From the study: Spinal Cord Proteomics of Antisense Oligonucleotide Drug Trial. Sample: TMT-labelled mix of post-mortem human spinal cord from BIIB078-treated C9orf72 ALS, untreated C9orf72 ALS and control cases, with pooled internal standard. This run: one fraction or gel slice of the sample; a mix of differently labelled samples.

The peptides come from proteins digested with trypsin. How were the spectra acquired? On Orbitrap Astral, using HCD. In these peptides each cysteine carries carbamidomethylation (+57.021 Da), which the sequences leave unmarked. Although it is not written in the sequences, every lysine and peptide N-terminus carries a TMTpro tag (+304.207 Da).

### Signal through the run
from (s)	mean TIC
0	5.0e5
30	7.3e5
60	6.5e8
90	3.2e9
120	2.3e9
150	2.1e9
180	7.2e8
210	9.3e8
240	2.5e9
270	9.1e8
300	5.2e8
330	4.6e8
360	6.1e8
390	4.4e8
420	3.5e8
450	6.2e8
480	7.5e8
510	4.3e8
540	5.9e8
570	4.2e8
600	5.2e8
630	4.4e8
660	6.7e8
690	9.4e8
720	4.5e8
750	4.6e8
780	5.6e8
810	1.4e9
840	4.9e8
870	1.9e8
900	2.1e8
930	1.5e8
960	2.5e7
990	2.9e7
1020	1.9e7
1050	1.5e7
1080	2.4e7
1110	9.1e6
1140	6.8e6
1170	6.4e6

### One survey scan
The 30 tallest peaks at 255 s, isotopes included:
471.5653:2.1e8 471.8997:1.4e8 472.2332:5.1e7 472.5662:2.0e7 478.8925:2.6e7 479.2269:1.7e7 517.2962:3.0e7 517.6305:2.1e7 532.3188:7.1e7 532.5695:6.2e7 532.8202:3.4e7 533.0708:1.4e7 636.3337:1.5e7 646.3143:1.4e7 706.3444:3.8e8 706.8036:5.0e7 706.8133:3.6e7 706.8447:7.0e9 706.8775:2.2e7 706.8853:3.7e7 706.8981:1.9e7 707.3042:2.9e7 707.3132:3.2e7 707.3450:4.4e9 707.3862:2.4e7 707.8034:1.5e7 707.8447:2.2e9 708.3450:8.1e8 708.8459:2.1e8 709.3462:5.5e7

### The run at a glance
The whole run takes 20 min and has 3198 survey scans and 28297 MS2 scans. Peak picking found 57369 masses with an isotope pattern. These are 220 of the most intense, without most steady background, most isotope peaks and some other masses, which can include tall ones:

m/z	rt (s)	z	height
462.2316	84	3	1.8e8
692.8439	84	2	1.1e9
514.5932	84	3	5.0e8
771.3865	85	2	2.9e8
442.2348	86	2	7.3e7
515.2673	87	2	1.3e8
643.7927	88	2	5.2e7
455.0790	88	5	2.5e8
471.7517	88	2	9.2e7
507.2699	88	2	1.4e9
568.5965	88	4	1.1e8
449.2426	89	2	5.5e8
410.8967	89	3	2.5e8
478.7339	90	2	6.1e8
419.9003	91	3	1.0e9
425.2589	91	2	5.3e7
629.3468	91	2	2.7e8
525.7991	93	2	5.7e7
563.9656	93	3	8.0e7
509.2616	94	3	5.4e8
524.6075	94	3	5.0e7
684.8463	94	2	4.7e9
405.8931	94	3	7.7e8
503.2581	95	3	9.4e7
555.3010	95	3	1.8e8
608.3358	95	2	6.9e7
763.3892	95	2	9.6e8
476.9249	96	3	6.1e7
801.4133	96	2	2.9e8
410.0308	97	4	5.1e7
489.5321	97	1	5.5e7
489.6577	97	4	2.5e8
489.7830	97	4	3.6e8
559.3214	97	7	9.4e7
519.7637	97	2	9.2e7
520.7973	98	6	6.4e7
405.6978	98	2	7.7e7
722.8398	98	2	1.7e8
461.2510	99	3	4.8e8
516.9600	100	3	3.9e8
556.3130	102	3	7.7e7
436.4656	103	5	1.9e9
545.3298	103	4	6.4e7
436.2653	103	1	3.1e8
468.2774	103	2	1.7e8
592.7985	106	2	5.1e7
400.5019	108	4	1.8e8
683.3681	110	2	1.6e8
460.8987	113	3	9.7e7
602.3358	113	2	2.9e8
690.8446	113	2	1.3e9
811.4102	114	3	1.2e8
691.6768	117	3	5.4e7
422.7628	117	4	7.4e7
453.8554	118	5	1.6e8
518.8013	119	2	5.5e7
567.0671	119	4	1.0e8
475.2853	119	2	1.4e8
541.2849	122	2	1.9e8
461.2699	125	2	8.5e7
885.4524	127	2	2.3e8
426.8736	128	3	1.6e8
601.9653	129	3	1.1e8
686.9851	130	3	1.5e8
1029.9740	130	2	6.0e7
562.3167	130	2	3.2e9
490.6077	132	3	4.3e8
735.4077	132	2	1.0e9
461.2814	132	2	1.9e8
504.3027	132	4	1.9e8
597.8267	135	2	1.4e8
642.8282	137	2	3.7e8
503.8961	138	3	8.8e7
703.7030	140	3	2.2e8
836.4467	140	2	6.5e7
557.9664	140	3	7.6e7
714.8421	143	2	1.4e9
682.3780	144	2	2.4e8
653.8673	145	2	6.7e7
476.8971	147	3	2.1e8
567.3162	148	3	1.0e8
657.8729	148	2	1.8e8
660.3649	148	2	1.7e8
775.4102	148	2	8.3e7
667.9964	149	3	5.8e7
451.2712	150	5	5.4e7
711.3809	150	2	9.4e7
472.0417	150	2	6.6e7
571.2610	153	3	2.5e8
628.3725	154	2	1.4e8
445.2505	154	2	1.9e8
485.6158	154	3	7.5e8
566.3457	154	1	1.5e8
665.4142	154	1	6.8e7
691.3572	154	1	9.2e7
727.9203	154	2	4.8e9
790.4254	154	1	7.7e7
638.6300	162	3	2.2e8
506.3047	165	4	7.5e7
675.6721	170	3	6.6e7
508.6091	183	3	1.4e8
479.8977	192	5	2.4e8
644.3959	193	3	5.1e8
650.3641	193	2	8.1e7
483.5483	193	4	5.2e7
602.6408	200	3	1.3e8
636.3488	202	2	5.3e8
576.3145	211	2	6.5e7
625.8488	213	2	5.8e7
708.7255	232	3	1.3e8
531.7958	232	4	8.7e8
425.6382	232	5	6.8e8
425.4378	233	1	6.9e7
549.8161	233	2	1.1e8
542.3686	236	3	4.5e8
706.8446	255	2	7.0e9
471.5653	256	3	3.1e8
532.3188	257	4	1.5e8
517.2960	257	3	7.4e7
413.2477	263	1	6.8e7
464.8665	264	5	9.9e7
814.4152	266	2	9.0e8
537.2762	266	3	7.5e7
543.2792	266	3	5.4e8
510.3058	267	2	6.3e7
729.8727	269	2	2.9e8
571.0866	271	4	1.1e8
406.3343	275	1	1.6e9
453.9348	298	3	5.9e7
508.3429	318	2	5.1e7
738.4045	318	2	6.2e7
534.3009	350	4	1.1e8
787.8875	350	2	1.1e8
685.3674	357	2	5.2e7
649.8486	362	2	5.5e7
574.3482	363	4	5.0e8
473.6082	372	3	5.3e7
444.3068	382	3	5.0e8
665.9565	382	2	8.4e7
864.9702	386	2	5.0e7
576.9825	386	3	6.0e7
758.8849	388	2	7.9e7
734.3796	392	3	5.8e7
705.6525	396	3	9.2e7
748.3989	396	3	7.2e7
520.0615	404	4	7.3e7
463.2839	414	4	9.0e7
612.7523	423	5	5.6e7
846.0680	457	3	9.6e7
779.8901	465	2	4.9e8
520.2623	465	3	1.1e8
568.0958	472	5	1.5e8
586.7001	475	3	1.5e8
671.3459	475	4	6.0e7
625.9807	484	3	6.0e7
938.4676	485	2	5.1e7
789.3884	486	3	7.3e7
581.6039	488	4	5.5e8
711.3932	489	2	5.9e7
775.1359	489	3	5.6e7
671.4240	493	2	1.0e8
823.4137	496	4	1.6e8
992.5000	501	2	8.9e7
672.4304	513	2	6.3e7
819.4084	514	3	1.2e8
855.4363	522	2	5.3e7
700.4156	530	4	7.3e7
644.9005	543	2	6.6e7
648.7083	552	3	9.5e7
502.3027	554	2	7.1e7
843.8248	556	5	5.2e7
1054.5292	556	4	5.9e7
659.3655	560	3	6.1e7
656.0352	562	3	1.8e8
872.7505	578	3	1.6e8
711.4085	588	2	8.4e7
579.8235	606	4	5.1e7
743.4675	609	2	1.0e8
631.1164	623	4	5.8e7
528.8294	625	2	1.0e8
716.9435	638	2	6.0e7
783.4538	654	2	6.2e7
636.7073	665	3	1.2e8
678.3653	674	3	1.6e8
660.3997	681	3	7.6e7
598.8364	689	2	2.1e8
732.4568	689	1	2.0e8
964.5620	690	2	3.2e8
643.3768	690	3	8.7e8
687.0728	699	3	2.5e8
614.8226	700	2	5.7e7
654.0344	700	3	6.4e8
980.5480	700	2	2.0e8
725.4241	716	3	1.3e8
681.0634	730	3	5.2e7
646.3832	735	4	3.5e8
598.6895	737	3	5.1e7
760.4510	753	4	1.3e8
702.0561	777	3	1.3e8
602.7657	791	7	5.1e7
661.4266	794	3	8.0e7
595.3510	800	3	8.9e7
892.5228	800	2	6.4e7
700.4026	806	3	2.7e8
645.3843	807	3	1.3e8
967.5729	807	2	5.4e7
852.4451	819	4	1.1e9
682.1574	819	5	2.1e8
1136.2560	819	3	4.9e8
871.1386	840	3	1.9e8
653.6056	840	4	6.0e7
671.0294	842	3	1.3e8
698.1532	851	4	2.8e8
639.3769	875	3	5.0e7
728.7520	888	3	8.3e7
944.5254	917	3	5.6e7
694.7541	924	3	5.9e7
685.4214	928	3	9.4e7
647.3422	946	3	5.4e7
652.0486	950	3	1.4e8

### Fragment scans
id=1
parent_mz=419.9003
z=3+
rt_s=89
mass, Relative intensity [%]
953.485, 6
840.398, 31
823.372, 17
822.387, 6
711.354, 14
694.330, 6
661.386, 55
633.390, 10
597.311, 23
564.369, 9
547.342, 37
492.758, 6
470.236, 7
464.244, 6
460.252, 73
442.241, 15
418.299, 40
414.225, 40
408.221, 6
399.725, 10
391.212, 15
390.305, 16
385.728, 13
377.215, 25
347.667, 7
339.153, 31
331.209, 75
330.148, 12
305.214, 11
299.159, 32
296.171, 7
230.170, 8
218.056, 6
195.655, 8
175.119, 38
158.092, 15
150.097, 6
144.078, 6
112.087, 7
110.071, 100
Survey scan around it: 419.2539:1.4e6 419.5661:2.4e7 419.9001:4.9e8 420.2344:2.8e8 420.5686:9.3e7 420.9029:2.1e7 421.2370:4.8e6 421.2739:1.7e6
Call: IENHEGVR (99%)
Protein: Pyruvate kinase PKM (PKM, P14618)
Assigned peaks:
110.071,imm. H
112.087,imm. R-NH3
158.092,y1-NH3
175.119,y1
299.159,y5²⁺
305.214,whole tag
331.209,y3
347.667,y6-NH3²⁺
390.305,a1
391.212,b4-NH3²⁺
399.725,b4²⁺
414.225,precursor-NH3³⁺
418.299,b1
442.241,y4-H2O
460.252,y4
464.244,b5²⁺
492.758,b6²⁺
547.342,b2
597.311,y5
633.390,a3
661.386,b3
694.330,y6-NH3
711.354,y6
822.387,y7-H2O
823.372,y7-NH3
840.398,y7

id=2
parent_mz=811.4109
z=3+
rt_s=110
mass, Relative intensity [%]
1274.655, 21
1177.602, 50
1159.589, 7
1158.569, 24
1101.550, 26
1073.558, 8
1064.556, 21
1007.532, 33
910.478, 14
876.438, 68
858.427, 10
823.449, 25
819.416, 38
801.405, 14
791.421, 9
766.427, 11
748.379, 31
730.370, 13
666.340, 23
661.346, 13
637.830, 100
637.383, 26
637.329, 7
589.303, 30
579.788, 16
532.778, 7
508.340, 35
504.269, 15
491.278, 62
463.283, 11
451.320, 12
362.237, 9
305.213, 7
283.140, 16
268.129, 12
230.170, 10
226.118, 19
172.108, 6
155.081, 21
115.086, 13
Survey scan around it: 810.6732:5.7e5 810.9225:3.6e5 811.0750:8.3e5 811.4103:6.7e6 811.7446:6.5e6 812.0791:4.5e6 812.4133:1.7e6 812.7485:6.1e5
Call: GEP(ox)GSAGPQGPP(ox)GPSGEEGK (75%); or other (25%)
Protein: Collagen alpha-2(I) chain (COL1A2, P08123), if the peptide is right
Assigned peaks:
155.081,internal GP
226.118,internal PQ
268.129,internal GPP(ox)
283.140,internal GPQ
305.213,whole tag
362.237,b1
451.320,y1
463.283,a2
491.278,b2
504.269,y7²⁺
508.340,y2
532.778,y8²⁺
589.303,y9²⁺
637.383,y3
637.830,y10²⁺
661.346,b4
666.340,y11²⁺
730.370,y12²⁺
748.379,b5
766.427,y4
791.421,a6
801.405,b6-H2O
819.416,b6
823.449,y5
858.427,b7-H2O
876.438,b7
910.478,y6
1007.532,y7
1064.556,y8
1073.558,a9
1101.550,b9
1158.569,b10
1159.589,y9-H2O
1177.602,y9
1274.655,y10

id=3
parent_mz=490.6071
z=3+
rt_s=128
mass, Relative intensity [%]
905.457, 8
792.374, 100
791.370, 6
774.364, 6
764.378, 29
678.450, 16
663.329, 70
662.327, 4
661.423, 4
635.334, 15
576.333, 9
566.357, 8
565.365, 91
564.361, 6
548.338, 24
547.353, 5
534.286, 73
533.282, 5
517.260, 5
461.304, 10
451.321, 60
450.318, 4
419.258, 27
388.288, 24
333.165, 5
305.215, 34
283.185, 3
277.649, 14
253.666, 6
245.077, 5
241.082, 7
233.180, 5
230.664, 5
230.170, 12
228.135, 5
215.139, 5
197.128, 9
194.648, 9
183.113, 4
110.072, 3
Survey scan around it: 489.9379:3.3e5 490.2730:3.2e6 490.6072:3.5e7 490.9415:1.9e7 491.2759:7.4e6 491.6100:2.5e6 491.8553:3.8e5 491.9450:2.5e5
Call: NDEELNK (99%)
Protein: Histone H2A type 1-A (H2AC1, Q96QV6) (or a close relative)
Assigned peaks:
228.135,internal LN
245.077,internal DE
283.185,y2²⁺
305.215,whole tag
419.258,b1
451.321,y1
517.260,b2-NH3
534.286,b2
547.353,y2-H2O
548.338,y2-NH3
565.365,y2
635.334,a3
661.423,y3-NH3
663.329,b3
678.450,y3
764.378,a4
774.364,b4-H2O
792.374,b4
905.457,b5

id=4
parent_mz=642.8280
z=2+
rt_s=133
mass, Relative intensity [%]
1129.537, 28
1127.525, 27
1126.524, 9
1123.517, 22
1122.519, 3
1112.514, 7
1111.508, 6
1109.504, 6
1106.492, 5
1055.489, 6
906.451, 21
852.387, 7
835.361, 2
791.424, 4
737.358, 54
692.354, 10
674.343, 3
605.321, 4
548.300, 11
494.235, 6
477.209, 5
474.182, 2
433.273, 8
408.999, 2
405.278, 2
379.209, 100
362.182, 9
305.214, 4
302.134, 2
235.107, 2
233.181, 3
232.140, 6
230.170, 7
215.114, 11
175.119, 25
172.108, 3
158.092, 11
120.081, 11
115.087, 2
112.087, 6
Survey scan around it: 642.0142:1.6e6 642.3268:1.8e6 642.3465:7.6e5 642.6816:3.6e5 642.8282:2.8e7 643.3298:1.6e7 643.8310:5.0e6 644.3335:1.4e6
Call: QDGSVDFGR (99%)
Protein: Fibrinogen beta chain (FGB, P02675)
Assigned peaks:
112.087,imm. R-NH3
120.081,imm. F
158.092,y1-NH3
175.119,y1
215.114,y2-NH3
232.140,y2
302.134,internal SVD
305.214,whole tag
362.182,y3-NH3
379.209,y3
405.278,a1
433.273,b1
477.209,y4-NH3
494.235,y4
548.300,b2
605.321,b3
674.343,b4-H2O
692.354,b4
737.358,y7
791.424,b5
835.361,y8-NH3
852.387,y8
906.451,b6

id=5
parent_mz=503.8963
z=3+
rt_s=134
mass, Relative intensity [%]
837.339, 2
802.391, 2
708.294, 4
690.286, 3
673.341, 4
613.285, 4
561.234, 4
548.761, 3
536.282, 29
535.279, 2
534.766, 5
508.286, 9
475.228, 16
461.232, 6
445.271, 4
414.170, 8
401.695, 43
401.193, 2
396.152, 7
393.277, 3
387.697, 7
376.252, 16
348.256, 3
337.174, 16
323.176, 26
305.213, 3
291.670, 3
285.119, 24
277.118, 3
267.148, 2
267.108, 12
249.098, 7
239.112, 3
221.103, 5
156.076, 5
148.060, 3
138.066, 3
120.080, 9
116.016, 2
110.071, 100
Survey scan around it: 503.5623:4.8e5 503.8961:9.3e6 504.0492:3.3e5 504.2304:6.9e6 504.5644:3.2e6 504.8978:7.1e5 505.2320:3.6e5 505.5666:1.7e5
Call: ACHEFFEHE (99%)
Protein: Protein S100-B (S100B, P04271)
Assigned peaks:
110.071,imm. H
120.080,imm. F
148.060,y1
267.108,y2-H2O
277.118,internal EF
285.119,y2
305.213,whole tag
337.174,b3²⁺
348.256,a1
376.252,b1
396.152,y3-H2O
401.695,b4²⁺
475.228,b5²⁺
508.286,a2
536.282,b2
548.761,b6²⁺
561.234,y4
613.285,b7²⁺
673.341,b3
690.286,y5-H2O
708.294,y5
802.391,b4
837.339,y6

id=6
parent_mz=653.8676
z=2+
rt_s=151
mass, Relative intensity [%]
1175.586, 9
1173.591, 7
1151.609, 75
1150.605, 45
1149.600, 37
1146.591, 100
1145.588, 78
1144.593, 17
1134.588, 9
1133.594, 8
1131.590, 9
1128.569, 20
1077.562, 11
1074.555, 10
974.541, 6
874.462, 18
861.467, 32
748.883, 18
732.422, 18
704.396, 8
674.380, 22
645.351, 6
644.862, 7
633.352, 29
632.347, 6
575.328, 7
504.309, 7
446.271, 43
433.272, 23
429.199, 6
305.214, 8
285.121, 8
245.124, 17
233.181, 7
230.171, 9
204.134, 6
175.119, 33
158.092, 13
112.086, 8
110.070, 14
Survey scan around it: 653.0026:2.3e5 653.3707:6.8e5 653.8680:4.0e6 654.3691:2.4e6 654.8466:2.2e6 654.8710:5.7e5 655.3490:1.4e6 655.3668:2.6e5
Call: QAEVELASR (99%)
Protein: Plectin (PLEC, Q15149)
Assigned peaks:
112.086,imm. R-NH3
158.092,y1-NH3
175.119,y1
245.124,y2-NH3
305.214,whole tag
429.199,internal AEVE
433.272,b1
446.271,y4
504.309,b2
633.352,b3
644.862,precursor-H2O²⁺
645.351,precursor-NH3²⁺
674.380,y6
732.422,b4
861.467,b5
874.462,y8
974.541,b6

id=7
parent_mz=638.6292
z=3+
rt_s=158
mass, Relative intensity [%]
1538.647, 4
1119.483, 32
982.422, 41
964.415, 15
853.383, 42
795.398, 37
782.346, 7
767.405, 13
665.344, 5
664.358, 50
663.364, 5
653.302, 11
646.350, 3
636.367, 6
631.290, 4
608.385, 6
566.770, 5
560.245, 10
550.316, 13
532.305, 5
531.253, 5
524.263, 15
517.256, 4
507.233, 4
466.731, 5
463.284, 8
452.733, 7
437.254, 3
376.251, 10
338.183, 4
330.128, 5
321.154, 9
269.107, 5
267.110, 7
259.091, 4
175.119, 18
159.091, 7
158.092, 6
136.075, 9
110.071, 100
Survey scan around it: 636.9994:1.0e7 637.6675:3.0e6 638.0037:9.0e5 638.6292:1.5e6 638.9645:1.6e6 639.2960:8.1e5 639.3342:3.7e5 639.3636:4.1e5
Call: ASSNMHEAEEWYR (99%)
Protein: Glial fibrillary acidic protein (GFAP, P14136)
Assigned peaks:
110.071,imm. H
136.075,imm. Y
158.092,y1-NH3
159.091,imm. W
175.119,y1
259.091,internal EE
267.110,internal HE
269.107,internal MH
321.154,y2-NH3
330.128,internal EAE
338.183,y2
376.251,b1
463.284,b2
466.731,b6²⁺
507.233,y3-NH3
524.263,y3
531.253,b7²⁺
532.305,b3-H2O
550.316,b3
560.245,y8²⁺
566.770,b8²⁺
631.290,b9²⁺
636.367,a4
646.350,b4-H2O
653.302,y4
664.358,b4
767.405,a5
782.346,y5
795.398,b5
853.383,y6
964.415,y7-H2O
982.422,y7
1119.483,y8

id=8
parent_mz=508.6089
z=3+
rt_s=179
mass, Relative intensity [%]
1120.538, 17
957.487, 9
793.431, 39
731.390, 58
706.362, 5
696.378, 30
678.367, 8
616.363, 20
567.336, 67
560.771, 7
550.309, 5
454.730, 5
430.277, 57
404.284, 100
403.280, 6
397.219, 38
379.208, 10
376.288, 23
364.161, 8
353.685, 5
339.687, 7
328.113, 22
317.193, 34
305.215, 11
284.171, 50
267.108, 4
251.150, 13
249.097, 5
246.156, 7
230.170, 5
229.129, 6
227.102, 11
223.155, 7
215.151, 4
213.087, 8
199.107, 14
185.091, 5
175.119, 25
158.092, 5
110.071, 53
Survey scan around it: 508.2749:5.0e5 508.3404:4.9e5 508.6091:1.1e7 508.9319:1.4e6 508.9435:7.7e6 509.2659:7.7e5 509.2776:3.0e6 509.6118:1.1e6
Call: VPDDPEHLAAR (99%)
Protein: Lambda-crystallin homolog (CRYL1, Q9Y2S2)
Assigned peaks:
110.071,imm. H
158.092,y1-NH3
175.119,y1
185.091,internal PD-CO
199.107,internal PE-CO
213.087,internal PD
223.155,internal HL-CO
227.102,internal PE
229.129,y2-NH3
246.156,y2
249.097,internal EH-H2O
251.150,internal HL
267.108,internal EH
284.171,y5²⁺
305.215,whole tag
317.193,y3
328.113,internal PDD
339.687,y6-H2O²⁺
364.161,internal PEH
376.288,a1
397.219,y7²⁺
404.284,b1
430.277,y4
454.730,y8²⁺
550.309,y5-NH3
560.771,y10²⁺
567.336,y5
616.363,b3
678.367,y6-H2O
696.378,y6
731.390,b4
793.431,y7
957.487,b6
1120.538,y10

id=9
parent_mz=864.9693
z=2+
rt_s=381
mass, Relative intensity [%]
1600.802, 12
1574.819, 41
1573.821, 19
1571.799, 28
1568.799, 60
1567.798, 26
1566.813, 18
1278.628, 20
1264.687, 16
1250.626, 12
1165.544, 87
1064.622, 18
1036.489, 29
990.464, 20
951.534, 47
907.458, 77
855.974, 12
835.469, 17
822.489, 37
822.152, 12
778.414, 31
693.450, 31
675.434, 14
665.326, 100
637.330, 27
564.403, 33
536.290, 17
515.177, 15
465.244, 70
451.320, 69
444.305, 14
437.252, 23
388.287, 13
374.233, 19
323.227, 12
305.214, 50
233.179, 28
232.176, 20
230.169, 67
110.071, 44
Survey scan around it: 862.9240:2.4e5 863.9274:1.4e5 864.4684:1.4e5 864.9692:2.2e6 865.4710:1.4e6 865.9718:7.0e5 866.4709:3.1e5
Call: CAELEEELK (99%)
Protein: Tropomyosin alpha-1 chain (TPM1, P09493)
Assigned peaks:
305.214,whole tag
437.252,a1
451.320,y1
465.244,b1
536.290,b2
564.403,y2
637.330,a3
665.326,b3
675.434,y3-H2O
693.450,y3
778.414,b4
822.489,y4
855.974,precursor-H2O²⁺
907.458,b5
951.534,y5
1036.489,b6
1064.622,y6
1165.544,b7
1250.626,a8
1264.687,y8
1278.628,b8

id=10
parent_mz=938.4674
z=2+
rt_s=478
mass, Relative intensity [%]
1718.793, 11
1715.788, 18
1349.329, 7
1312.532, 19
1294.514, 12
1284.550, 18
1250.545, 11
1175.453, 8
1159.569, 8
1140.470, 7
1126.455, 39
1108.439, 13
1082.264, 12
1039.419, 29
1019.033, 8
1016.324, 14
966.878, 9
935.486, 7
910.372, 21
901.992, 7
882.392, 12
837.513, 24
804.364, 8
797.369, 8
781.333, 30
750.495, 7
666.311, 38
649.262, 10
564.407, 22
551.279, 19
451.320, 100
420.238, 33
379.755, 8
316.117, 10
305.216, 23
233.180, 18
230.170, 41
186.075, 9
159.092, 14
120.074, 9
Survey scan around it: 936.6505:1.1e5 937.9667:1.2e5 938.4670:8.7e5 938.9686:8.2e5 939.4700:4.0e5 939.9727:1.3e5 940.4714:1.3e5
Call: DMDDEESWIK (99%)
Protein: Spectrin alpha chain, non-erythrocytic 1 (SPTAN1, Q13813)
Assigned peaks:
159.092,imm. W
305.216,whole tag
420.238,b1
451.320,y1
551.279,b2
564.407,y2
666.311,b3
750.495,y3
781.333,b4
837.513,y4
910.372,b5
1039.419,b6
1108.439,b7-H2O
1126.455,b7
1294.514,b8-H2O
1312.532,b8

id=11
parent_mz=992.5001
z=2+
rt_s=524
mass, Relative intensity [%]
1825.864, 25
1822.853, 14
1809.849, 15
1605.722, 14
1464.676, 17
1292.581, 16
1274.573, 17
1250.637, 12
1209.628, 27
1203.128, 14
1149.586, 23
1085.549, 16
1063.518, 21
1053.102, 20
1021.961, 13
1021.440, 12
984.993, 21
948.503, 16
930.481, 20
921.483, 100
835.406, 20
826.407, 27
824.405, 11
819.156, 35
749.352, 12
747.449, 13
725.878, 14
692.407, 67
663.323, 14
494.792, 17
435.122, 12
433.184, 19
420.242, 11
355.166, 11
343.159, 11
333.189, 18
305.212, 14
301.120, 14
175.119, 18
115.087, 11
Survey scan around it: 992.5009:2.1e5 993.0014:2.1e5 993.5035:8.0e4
Call: DENATLDGGDVLFTGR (99%)
Protein: N(G),N(G)-dimethylarginine dimethylaminohydrolase 1 (DDAH1, O94760)
Assigned peaks:
175.119,y1
305.212,whole tag
333.189,y3
343.159,internal LDGG
420.242,b1
663.323,b3
692.407,y6
835.406,b5
921.483,y9
930.481,b6-H2O
948.503,b6
1063.518,b7
1149.586,y11
1250.637,y12
1274.573,b10-H2O
1292.581,b10
1809.849,b15

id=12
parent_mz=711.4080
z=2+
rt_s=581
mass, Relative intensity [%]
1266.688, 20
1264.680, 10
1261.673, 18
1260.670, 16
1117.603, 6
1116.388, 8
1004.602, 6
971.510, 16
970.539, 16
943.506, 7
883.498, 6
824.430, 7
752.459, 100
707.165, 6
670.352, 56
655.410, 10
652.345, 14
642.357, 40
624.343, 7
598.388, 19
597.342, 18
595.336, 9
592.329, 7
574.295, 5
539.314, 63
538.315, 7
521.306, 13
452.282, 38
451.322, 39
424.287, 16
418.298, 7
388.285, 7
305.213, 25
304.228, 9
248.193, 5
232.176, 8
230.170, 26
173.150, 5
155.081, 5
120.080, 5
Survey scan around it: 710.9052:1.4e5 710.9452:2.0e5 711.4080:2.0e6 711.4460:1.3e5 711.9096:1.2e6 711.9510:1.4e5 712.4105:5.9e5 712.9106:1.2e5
Call: FSMPGFK (99%)
Protein: Neuroblast differentiation-associated protein AHNAK (AHNAK, Q09666)
Assigned peaks:
120.080,imm. F
155.081,internal PG
305.213,whole tag
424.287,a1
451.322,y1
452.282,b1
521.306,b2-H2O
539.314,b2
598.388,y2
642.357,a3
652.345,b3-H2O
655.410,y3
670.352,b3
752.459,y4
824.430,b5
883.498,y5
943.506,a6
970.539,y6
971.510,b6

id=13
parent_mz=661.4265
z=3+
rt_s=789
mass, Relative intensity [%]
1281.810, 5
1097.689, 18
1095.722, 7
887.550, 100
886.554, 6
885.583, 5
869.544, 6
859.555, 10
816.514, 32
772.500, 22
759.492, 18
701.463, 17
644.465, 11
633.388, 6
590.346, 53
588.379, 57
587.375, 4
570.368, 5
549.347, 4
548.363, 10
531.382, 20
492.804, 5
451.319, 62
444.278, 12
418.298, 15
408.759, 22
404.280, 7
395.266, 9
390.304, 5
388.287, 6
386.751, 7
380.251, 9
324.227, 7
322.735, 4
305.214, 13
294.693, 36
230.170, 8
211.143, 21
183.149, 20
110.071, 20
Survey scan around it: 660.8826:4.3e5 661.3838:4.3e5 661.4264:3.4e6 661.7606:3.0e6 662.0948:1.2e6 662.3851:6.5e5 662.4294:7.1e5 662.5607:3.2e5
Call: LLLDGAPLIAIHK (99%)
Protein: Haloacid dehalogenase-like hydrolase domain-containing protein 2 (HDHD2, Q9H0R4)
Assigned peaks:
110.071,imm. H
183.149,internal PL-CO
211.143,internal PL
294.693,y2²⁺
305.214,whole tag
324.227,internal PLI
386.751,y4²⁺
390.304,a1
395.266,internal APLI
418.298,b1
451.319,y1
531.382,b2
548.363,y7²⁺
570.368,y2-H2O
588.379,y2
644.465,b3
701.463,y3
759.492,b4
772.500,y4
816.514,b5
859.555,a6
869.544,b6-H2O
885.583,y5
887.550,b6
1095.722,y7
1097.689,b8
1281.810,b10

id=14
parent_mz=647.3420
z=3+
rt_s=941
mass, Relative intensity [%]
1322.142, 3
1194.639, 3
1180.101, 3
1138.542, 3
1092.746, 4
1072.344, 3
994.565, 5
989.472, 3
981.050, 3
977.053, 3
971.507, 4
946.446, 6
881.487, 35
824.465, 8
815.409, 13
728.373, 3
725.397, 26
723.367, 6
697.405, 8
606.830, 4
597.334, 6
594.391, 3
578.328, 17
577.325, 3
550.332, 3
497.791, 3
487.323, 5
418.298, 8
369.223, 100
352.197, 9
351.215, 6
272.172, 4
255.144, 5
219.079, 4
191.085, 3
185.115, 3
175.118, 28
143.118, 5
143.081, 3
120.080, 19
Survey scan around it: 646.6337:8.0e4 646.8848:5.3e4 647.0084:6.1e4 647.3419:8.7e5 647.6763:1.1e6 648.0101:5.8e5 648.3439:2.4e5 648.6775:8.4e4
Call: LCFVGLMSMIDPPR (99%)
Protein: Sodium/potassium-transporting ATPase subunit alpha-2 (ATP1A2, P50993) (or a close relative)
Assigned peaks:
120.080,imm. F
175.118,y1
185.115,y3²⁺
191.085,internal MS-CO
219.079,internal MS
255.144,y2-NH3
272.172,y2
351.215,y3-H2O
352.197,y3-NH3
369.223,y3
418.298,b1
550.332,a2
578.328,b2
597.334,y5
697.405,a3
725.397,b3
728.373,y6
815.409,y7
824.465,b4
881.487,b5
946.446,y8
994.565,b6
1194.639,b8-H2O

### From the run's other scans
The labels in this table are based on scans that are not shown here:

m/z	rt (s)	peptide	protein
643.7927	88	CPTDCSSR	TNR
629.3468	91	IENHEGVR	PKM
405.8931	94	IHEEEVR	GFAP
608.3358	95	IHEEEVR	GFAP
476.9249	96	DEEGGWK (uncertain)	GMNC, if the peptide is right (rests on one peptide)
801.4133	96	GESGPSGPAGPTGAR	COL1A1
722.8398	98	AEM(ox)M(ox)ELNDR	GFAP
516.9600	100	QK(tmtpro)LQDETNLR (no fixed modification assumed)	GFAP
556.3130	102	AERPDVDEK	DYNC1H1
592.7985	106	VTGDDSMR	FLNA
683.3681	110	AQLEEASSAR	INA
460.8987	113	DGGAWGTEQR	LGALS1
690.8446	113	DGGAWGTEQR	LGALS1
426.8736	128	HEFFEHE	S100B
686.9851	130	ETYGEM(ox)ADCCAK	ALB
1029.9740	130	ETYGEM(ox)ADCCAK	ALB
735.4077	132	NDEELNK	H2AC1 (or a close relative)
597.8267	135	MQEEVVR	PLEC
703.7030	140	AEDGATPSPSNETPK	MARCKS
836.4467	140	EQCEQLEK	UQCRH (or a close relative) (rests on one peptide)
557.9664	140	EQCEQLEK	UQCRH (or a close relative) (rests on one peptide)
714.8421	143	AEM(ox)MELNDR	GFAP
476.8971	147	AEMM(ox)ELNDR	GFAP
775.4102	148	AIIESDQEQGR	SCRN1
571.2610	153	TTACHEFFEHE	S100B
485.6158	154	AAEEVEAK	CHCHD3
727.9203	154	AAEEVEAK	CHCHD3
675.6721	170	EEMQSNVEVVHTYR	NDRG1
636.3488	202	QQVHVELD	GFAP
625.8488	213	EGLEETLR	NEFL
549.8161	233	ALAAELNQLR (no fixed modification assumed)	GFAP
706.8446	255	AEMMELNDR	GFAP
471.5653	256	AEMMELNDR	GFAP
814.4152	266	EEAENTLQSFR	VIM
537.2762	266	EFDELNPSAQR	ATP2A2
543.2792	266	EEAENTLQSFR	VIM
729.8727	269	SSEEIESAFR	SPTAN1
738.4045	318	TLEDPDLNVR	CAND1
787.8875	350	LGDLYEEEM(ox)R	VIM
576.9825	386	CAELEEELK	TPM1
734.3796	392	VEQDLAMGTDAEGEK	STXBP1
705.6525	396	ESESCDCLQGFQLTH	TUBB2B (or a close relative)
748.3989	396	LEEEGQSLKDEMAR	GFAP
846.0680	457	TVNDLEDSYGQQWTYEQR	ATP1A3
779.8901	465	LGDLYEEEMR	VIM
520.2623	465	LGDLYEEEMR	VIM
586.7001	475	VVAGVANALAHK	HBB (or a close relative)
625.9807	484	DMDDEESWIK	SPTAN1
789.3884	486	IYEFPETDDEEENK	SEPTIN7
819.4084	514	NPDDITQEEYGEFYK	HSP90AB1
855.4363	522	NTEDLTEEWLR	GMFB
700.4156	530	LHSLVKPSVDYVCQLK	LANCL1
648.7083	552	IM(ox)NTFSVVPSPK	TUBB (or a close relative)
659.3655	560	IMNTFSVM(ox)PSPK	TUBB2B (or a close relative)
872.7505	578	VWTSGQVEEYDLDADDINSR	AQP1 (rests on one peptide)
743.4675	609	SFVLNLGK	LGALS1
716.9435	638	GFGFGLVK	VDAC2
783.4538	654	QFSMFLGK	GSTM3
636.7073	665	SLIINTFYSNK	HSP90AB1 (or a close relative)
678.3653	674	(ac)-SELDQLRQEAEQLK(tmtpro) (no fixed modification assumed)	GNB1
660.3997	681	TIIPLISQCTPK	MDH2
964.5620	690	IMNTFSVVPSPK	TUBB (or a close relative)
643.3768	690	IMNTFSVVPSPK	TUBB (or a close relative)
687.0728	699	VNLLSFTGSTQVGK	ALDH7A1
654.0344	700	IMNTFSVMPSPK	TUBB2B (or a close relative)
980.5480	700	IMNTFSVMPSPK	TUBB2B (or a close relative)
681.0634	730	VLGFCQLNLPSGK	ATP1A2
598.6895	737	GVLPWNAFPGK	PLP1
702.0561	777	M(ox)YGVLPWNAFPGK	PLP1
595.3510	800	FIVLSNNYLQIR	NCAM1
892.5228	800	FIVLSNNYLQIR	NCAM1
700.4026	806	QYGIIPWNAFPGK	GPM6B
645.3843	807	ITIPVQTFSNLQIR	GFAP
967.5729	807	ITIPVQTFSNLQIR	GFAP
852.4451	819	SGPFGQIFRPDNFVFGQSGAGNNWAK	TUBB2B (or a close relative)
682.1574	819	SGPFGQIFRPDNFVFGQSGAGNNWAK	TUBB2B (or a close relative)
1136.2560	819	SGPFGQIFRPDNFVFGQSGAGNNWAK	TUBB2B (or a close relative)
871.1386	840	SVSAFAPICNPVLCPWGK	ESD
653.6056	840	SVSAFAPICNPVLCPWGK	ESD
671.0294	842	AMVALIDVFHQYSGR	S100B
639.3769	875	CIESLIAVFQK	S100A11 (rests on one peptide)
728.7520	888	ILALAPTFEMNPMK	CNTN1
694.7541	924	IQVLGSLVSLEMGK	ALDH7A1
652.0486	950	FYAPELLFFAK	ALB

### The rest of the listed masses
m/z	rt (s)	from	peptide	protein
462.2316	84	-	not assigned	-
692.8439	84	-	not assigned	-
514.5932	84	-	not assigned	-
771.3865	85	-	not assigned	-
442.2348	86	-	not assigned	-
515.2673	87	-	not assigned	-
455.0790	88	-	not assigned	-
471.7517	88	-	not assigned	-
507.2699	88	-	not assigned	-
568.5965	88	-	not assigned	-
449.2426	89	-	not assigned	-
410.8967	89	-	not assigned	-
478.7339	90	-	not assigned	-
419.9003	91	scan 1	IENHEGVR	PKM
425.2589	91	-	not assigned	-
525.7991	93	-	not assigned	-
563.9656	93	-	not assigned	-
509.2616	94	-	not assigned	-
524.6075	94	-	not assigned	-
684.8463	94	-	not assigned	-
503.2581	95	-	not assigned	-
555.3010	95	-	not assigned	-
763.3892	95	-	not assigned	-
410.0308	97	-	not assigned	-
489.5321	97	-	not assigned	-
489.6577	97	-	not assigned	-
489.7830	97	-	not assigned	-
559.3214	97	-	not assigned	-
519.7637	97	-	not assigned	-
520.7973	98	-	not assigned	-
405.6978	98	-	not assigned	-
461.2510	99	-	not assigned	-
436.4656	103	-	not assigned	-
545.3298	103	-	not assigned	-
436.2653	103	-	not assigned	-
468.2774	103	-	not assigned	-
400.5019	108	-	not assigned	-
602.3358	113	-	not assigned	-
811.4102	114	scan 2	GEP(ox)GSAGPQGPP(ox)GPSGEEGK (uncertain)	COL1A2, if the peptide is right
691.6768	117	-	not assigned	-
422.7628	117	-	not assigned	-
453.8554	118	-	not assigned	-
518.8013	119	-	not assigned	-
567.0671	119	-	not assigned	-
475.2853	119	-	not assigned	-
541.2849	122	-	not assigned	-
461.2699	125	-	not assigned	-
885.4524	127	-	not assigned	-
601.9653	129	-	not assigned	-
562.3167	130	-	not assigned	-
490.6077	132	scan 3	NDEELNK	H2AC1 (or a close relative)
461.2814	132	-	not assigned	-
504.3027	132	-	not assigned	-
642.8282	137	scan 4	QDGSVDFGR	FGB
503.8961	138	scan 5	ACHEFFEHE	S100B
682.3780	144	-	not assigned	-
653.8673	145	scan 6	QAEVELASR	PLEC
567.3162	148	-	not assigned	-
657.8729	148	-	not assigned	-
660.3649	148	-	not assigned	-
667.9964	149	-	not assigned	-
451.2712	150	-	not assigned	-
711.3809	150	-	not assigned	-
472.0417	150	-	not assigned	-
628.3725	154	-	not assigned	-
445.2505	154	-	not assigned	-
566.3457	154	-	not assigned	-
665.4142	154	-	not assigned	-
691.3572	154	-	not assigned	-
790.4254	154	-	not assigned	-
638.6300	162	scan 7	ASSNMHEAEEWYR	GFAP
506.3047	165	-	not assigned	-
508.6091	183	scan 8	VPDDPEHLAAR	CRYL1
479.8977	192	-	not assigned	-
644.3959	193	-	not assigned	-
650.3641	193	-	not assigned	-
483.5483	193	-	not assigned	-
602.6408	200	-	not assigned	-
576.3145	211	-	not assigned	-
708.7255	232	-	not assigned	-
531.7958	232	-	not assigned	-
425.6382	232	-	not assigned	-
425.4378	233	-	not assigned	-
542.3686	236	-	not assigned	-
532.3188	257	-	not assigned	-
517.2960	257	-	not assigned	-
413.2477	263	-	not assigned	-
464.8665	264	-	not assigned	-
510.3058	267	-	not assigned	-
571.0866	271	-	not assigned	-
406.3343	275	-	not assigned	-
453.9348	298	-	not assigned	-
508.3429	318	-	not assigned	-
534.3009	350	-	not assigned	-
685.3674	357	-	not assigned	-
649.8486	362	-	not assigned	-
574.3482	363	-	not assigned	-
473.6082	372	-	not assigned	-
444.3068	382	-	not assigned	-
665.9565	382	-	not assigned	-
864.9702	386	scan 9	CAELEEELK	TPM1
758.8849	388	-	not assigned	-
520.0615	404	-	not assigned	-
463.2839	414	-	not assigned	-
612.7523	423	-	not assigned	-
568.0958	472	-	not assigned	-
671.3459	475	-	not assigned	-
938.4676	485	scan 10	DMDDEESWIK	SPTAN1
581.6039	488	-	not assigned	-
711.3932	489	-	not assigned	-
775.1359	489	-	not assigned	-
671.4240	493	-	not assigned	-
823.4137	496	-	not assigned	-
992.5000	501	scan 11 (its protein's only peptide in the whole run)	DENATLDGGDVLFTGR	DDAH1 (rests on one peptide)
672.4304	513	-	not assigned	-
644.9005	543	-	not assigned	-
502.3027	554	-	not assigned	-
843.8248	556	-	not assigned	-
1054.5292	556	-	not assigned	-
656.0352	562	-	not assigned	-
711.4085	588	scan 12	FSMPGFK	AHNAK
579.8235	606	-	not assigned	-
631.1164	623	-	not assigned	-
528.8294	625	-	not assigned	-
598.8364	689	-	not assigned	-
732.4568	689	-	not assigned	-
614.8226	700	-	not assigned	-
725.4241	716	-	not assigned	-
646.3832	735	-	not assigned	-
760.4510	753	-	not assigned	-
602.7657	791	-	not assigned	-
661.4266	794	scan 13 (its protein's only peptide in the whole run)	LLLDGAPLIAIHK	HDHD2 (rests on one peptide)
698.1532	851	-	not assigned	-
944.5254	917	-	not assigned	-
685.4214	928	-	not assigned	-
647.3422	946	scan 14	LCFVGLMSMIDPPR	ATP1A2 (or a close relative)

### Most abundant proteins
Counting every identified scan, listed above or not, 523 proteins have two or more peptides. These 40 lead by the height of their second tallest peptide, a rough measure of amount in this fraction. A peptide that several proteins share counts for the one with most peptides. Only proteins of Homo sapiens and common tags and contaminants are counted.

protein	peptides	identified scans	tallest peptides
Tubulin beta-2B chain (TUBB2B, Q9BVA1) (or a close relative)	13	44	1.1e9 6.4e8 3.7e8
Glial fibrillary acidic protein (GFAP, P14136)	52	130	7.0e9 5.3e8 3.9e8
Vimentin (VIM, P08670)	12	22	5.4e8 4.9e8 1.7e7
Protein S100-B (S100B, P04271)	10	27	2.5e8 1.6e8 1.3e8
Albumin (ALB, P02768)	26	47	1.5e8 1.4e8 2.2e7
Heat shock protein HSP 90-beta (HSP90AB1, P08238)	8	15	1.2e8 1.2e8 7.4e6
Galectin-1 (LGALS1, P09382)	3	5	1.0e8 9.7e7 1.7e5
Plectin (PLEC, Q15149)	35	45	1.4e8 6.7e7 3.0e7
Spectrin alpha chain, non-erythrocytic 1 (SPTAN1, Q13813)	19	29	2.9e8 6.0e7 2.5e7
Alpha-aminoadipic semialdehyde dehydrogenase (ALDH7A1, P49419)	3	11	2.5e8 5.9e7 3.4e6
Sodium/potassium-transporting ATPase subunit alpha-2 (ATP1A2, P50993)	3	11	5.4e7 5.2e7 6.4e5
Myelin proteolipid protein (PLP1, P60201)	14	31	1.3e8 5.1e7 3.8e7
Collagen alpha-1(I) chain (COL1A1, P02452)	7	10	2.9e8 4.8e7 1.4e7
Fibrinogen beta chain (FGB, P02675)	4	5	3.7e8 3.8e7 1.1e6
Cytosol aminopeptidase (LAP3, P28838)	6	10	4.9e7 2.9e7 1.8e6
Peripherin (PRPH, P41219)	9	14	4.8e7 2.7e7 2.6e7
S-formylglutathione hydrolase (ESD, P10768)	5	17	1.9e8 2.6e7 7.0e5
Neuroblast differentiation-associated protein AHNAK (AHNAK, Q09666)	10	14	8.4e7 2.6e7 2.1e7
Tenascin-R (TNR, Q92752)	3	3	5.2e7 2.6e7 5.6e5
Alpha-internexin (INA, Q16352)	5	10	1.6e8 2.3e7 2.1e7
Neurofilament light polypeptide (NEFL, P07196)	11	13	5.8e7 2.1e7 2.6e6
Myristoylated alanine-rich C-kinase substrate (MARCKS, P29966)	6	13	2.2e8 2.1e7 9.9e6
AP-2 complex subunit beta (AP2B1, P63010)	7	10	3.4e7 1.9e7 1.9e6
Septin-11 (SEPTIN11, Q9NVA2)	3	3	2.3e7 1.9e7 1.7e6
Hemoglobin subunit beta (HBB, P68871)	15	21	1.5e8 1.8e7 1.5e7
Pyruvate kinase PKM (PKM, P14618)	12	21	1.0e9 1.7e7 1.1e7
Neurofilament medium polypeptide (NEFM, P07197)	16	20	2.2e7 1.7e7 1.6e7
ATP synthase F(1) complex subunit beta, mitochondrial (ATP5F1B, P06576)	4	8	6.4e7 1.6e7 2.2e6
Septin-2 (SEPTIN2, Q15019)	4	6	3.2e7 1.6e7 3.0e6
Glia maturation factor beta (GMFB, P60983)	4	6	5.3e7 1.6e7 4.1e5
Catenin beta-1 (CTNNB1, P35222)	3	6	1.9e7 1.5e7 1.7e6
Spectrin beta chain, non-erythrocytic 1 (SPTBN1, Q01082)	22	28	2.1e7 1.4e7 1.1e7
Syntaxin-binding protein 1 (STXBP1, P61764)	7	12	5.8e7 1.4e7 1.8e6
Fibrillin-1 (FBN1, P35555)	6	6	1.6e7 1.4e7 1.2e7
Glutathione S-transferase Mu 3 (GSTM3, P21266)	3	8	6.2e7 1.2e7 5.3e5
Septin-9 (SEPTIN9, Q9UHD8)	4	7	2.8e7 1.2e7 6.8e5
Dynamin-2 (DNM2, P50570)	4	5	3.1e7 1.2e7 5.4e5
Ribonuclease inhibitor (RNH1, P13489)	4	5	4.0e7 1.2e7 1.4e6
Dihydropyrimidinase-related protein 2 (DPYSL2, Q16555)	8	10	1.9e7 1.1e7 1.6e6
Small ribosomal subunit protein RACK1 (RACK1, P63244)	3	4	2.6e7 1.1e7 3.8e5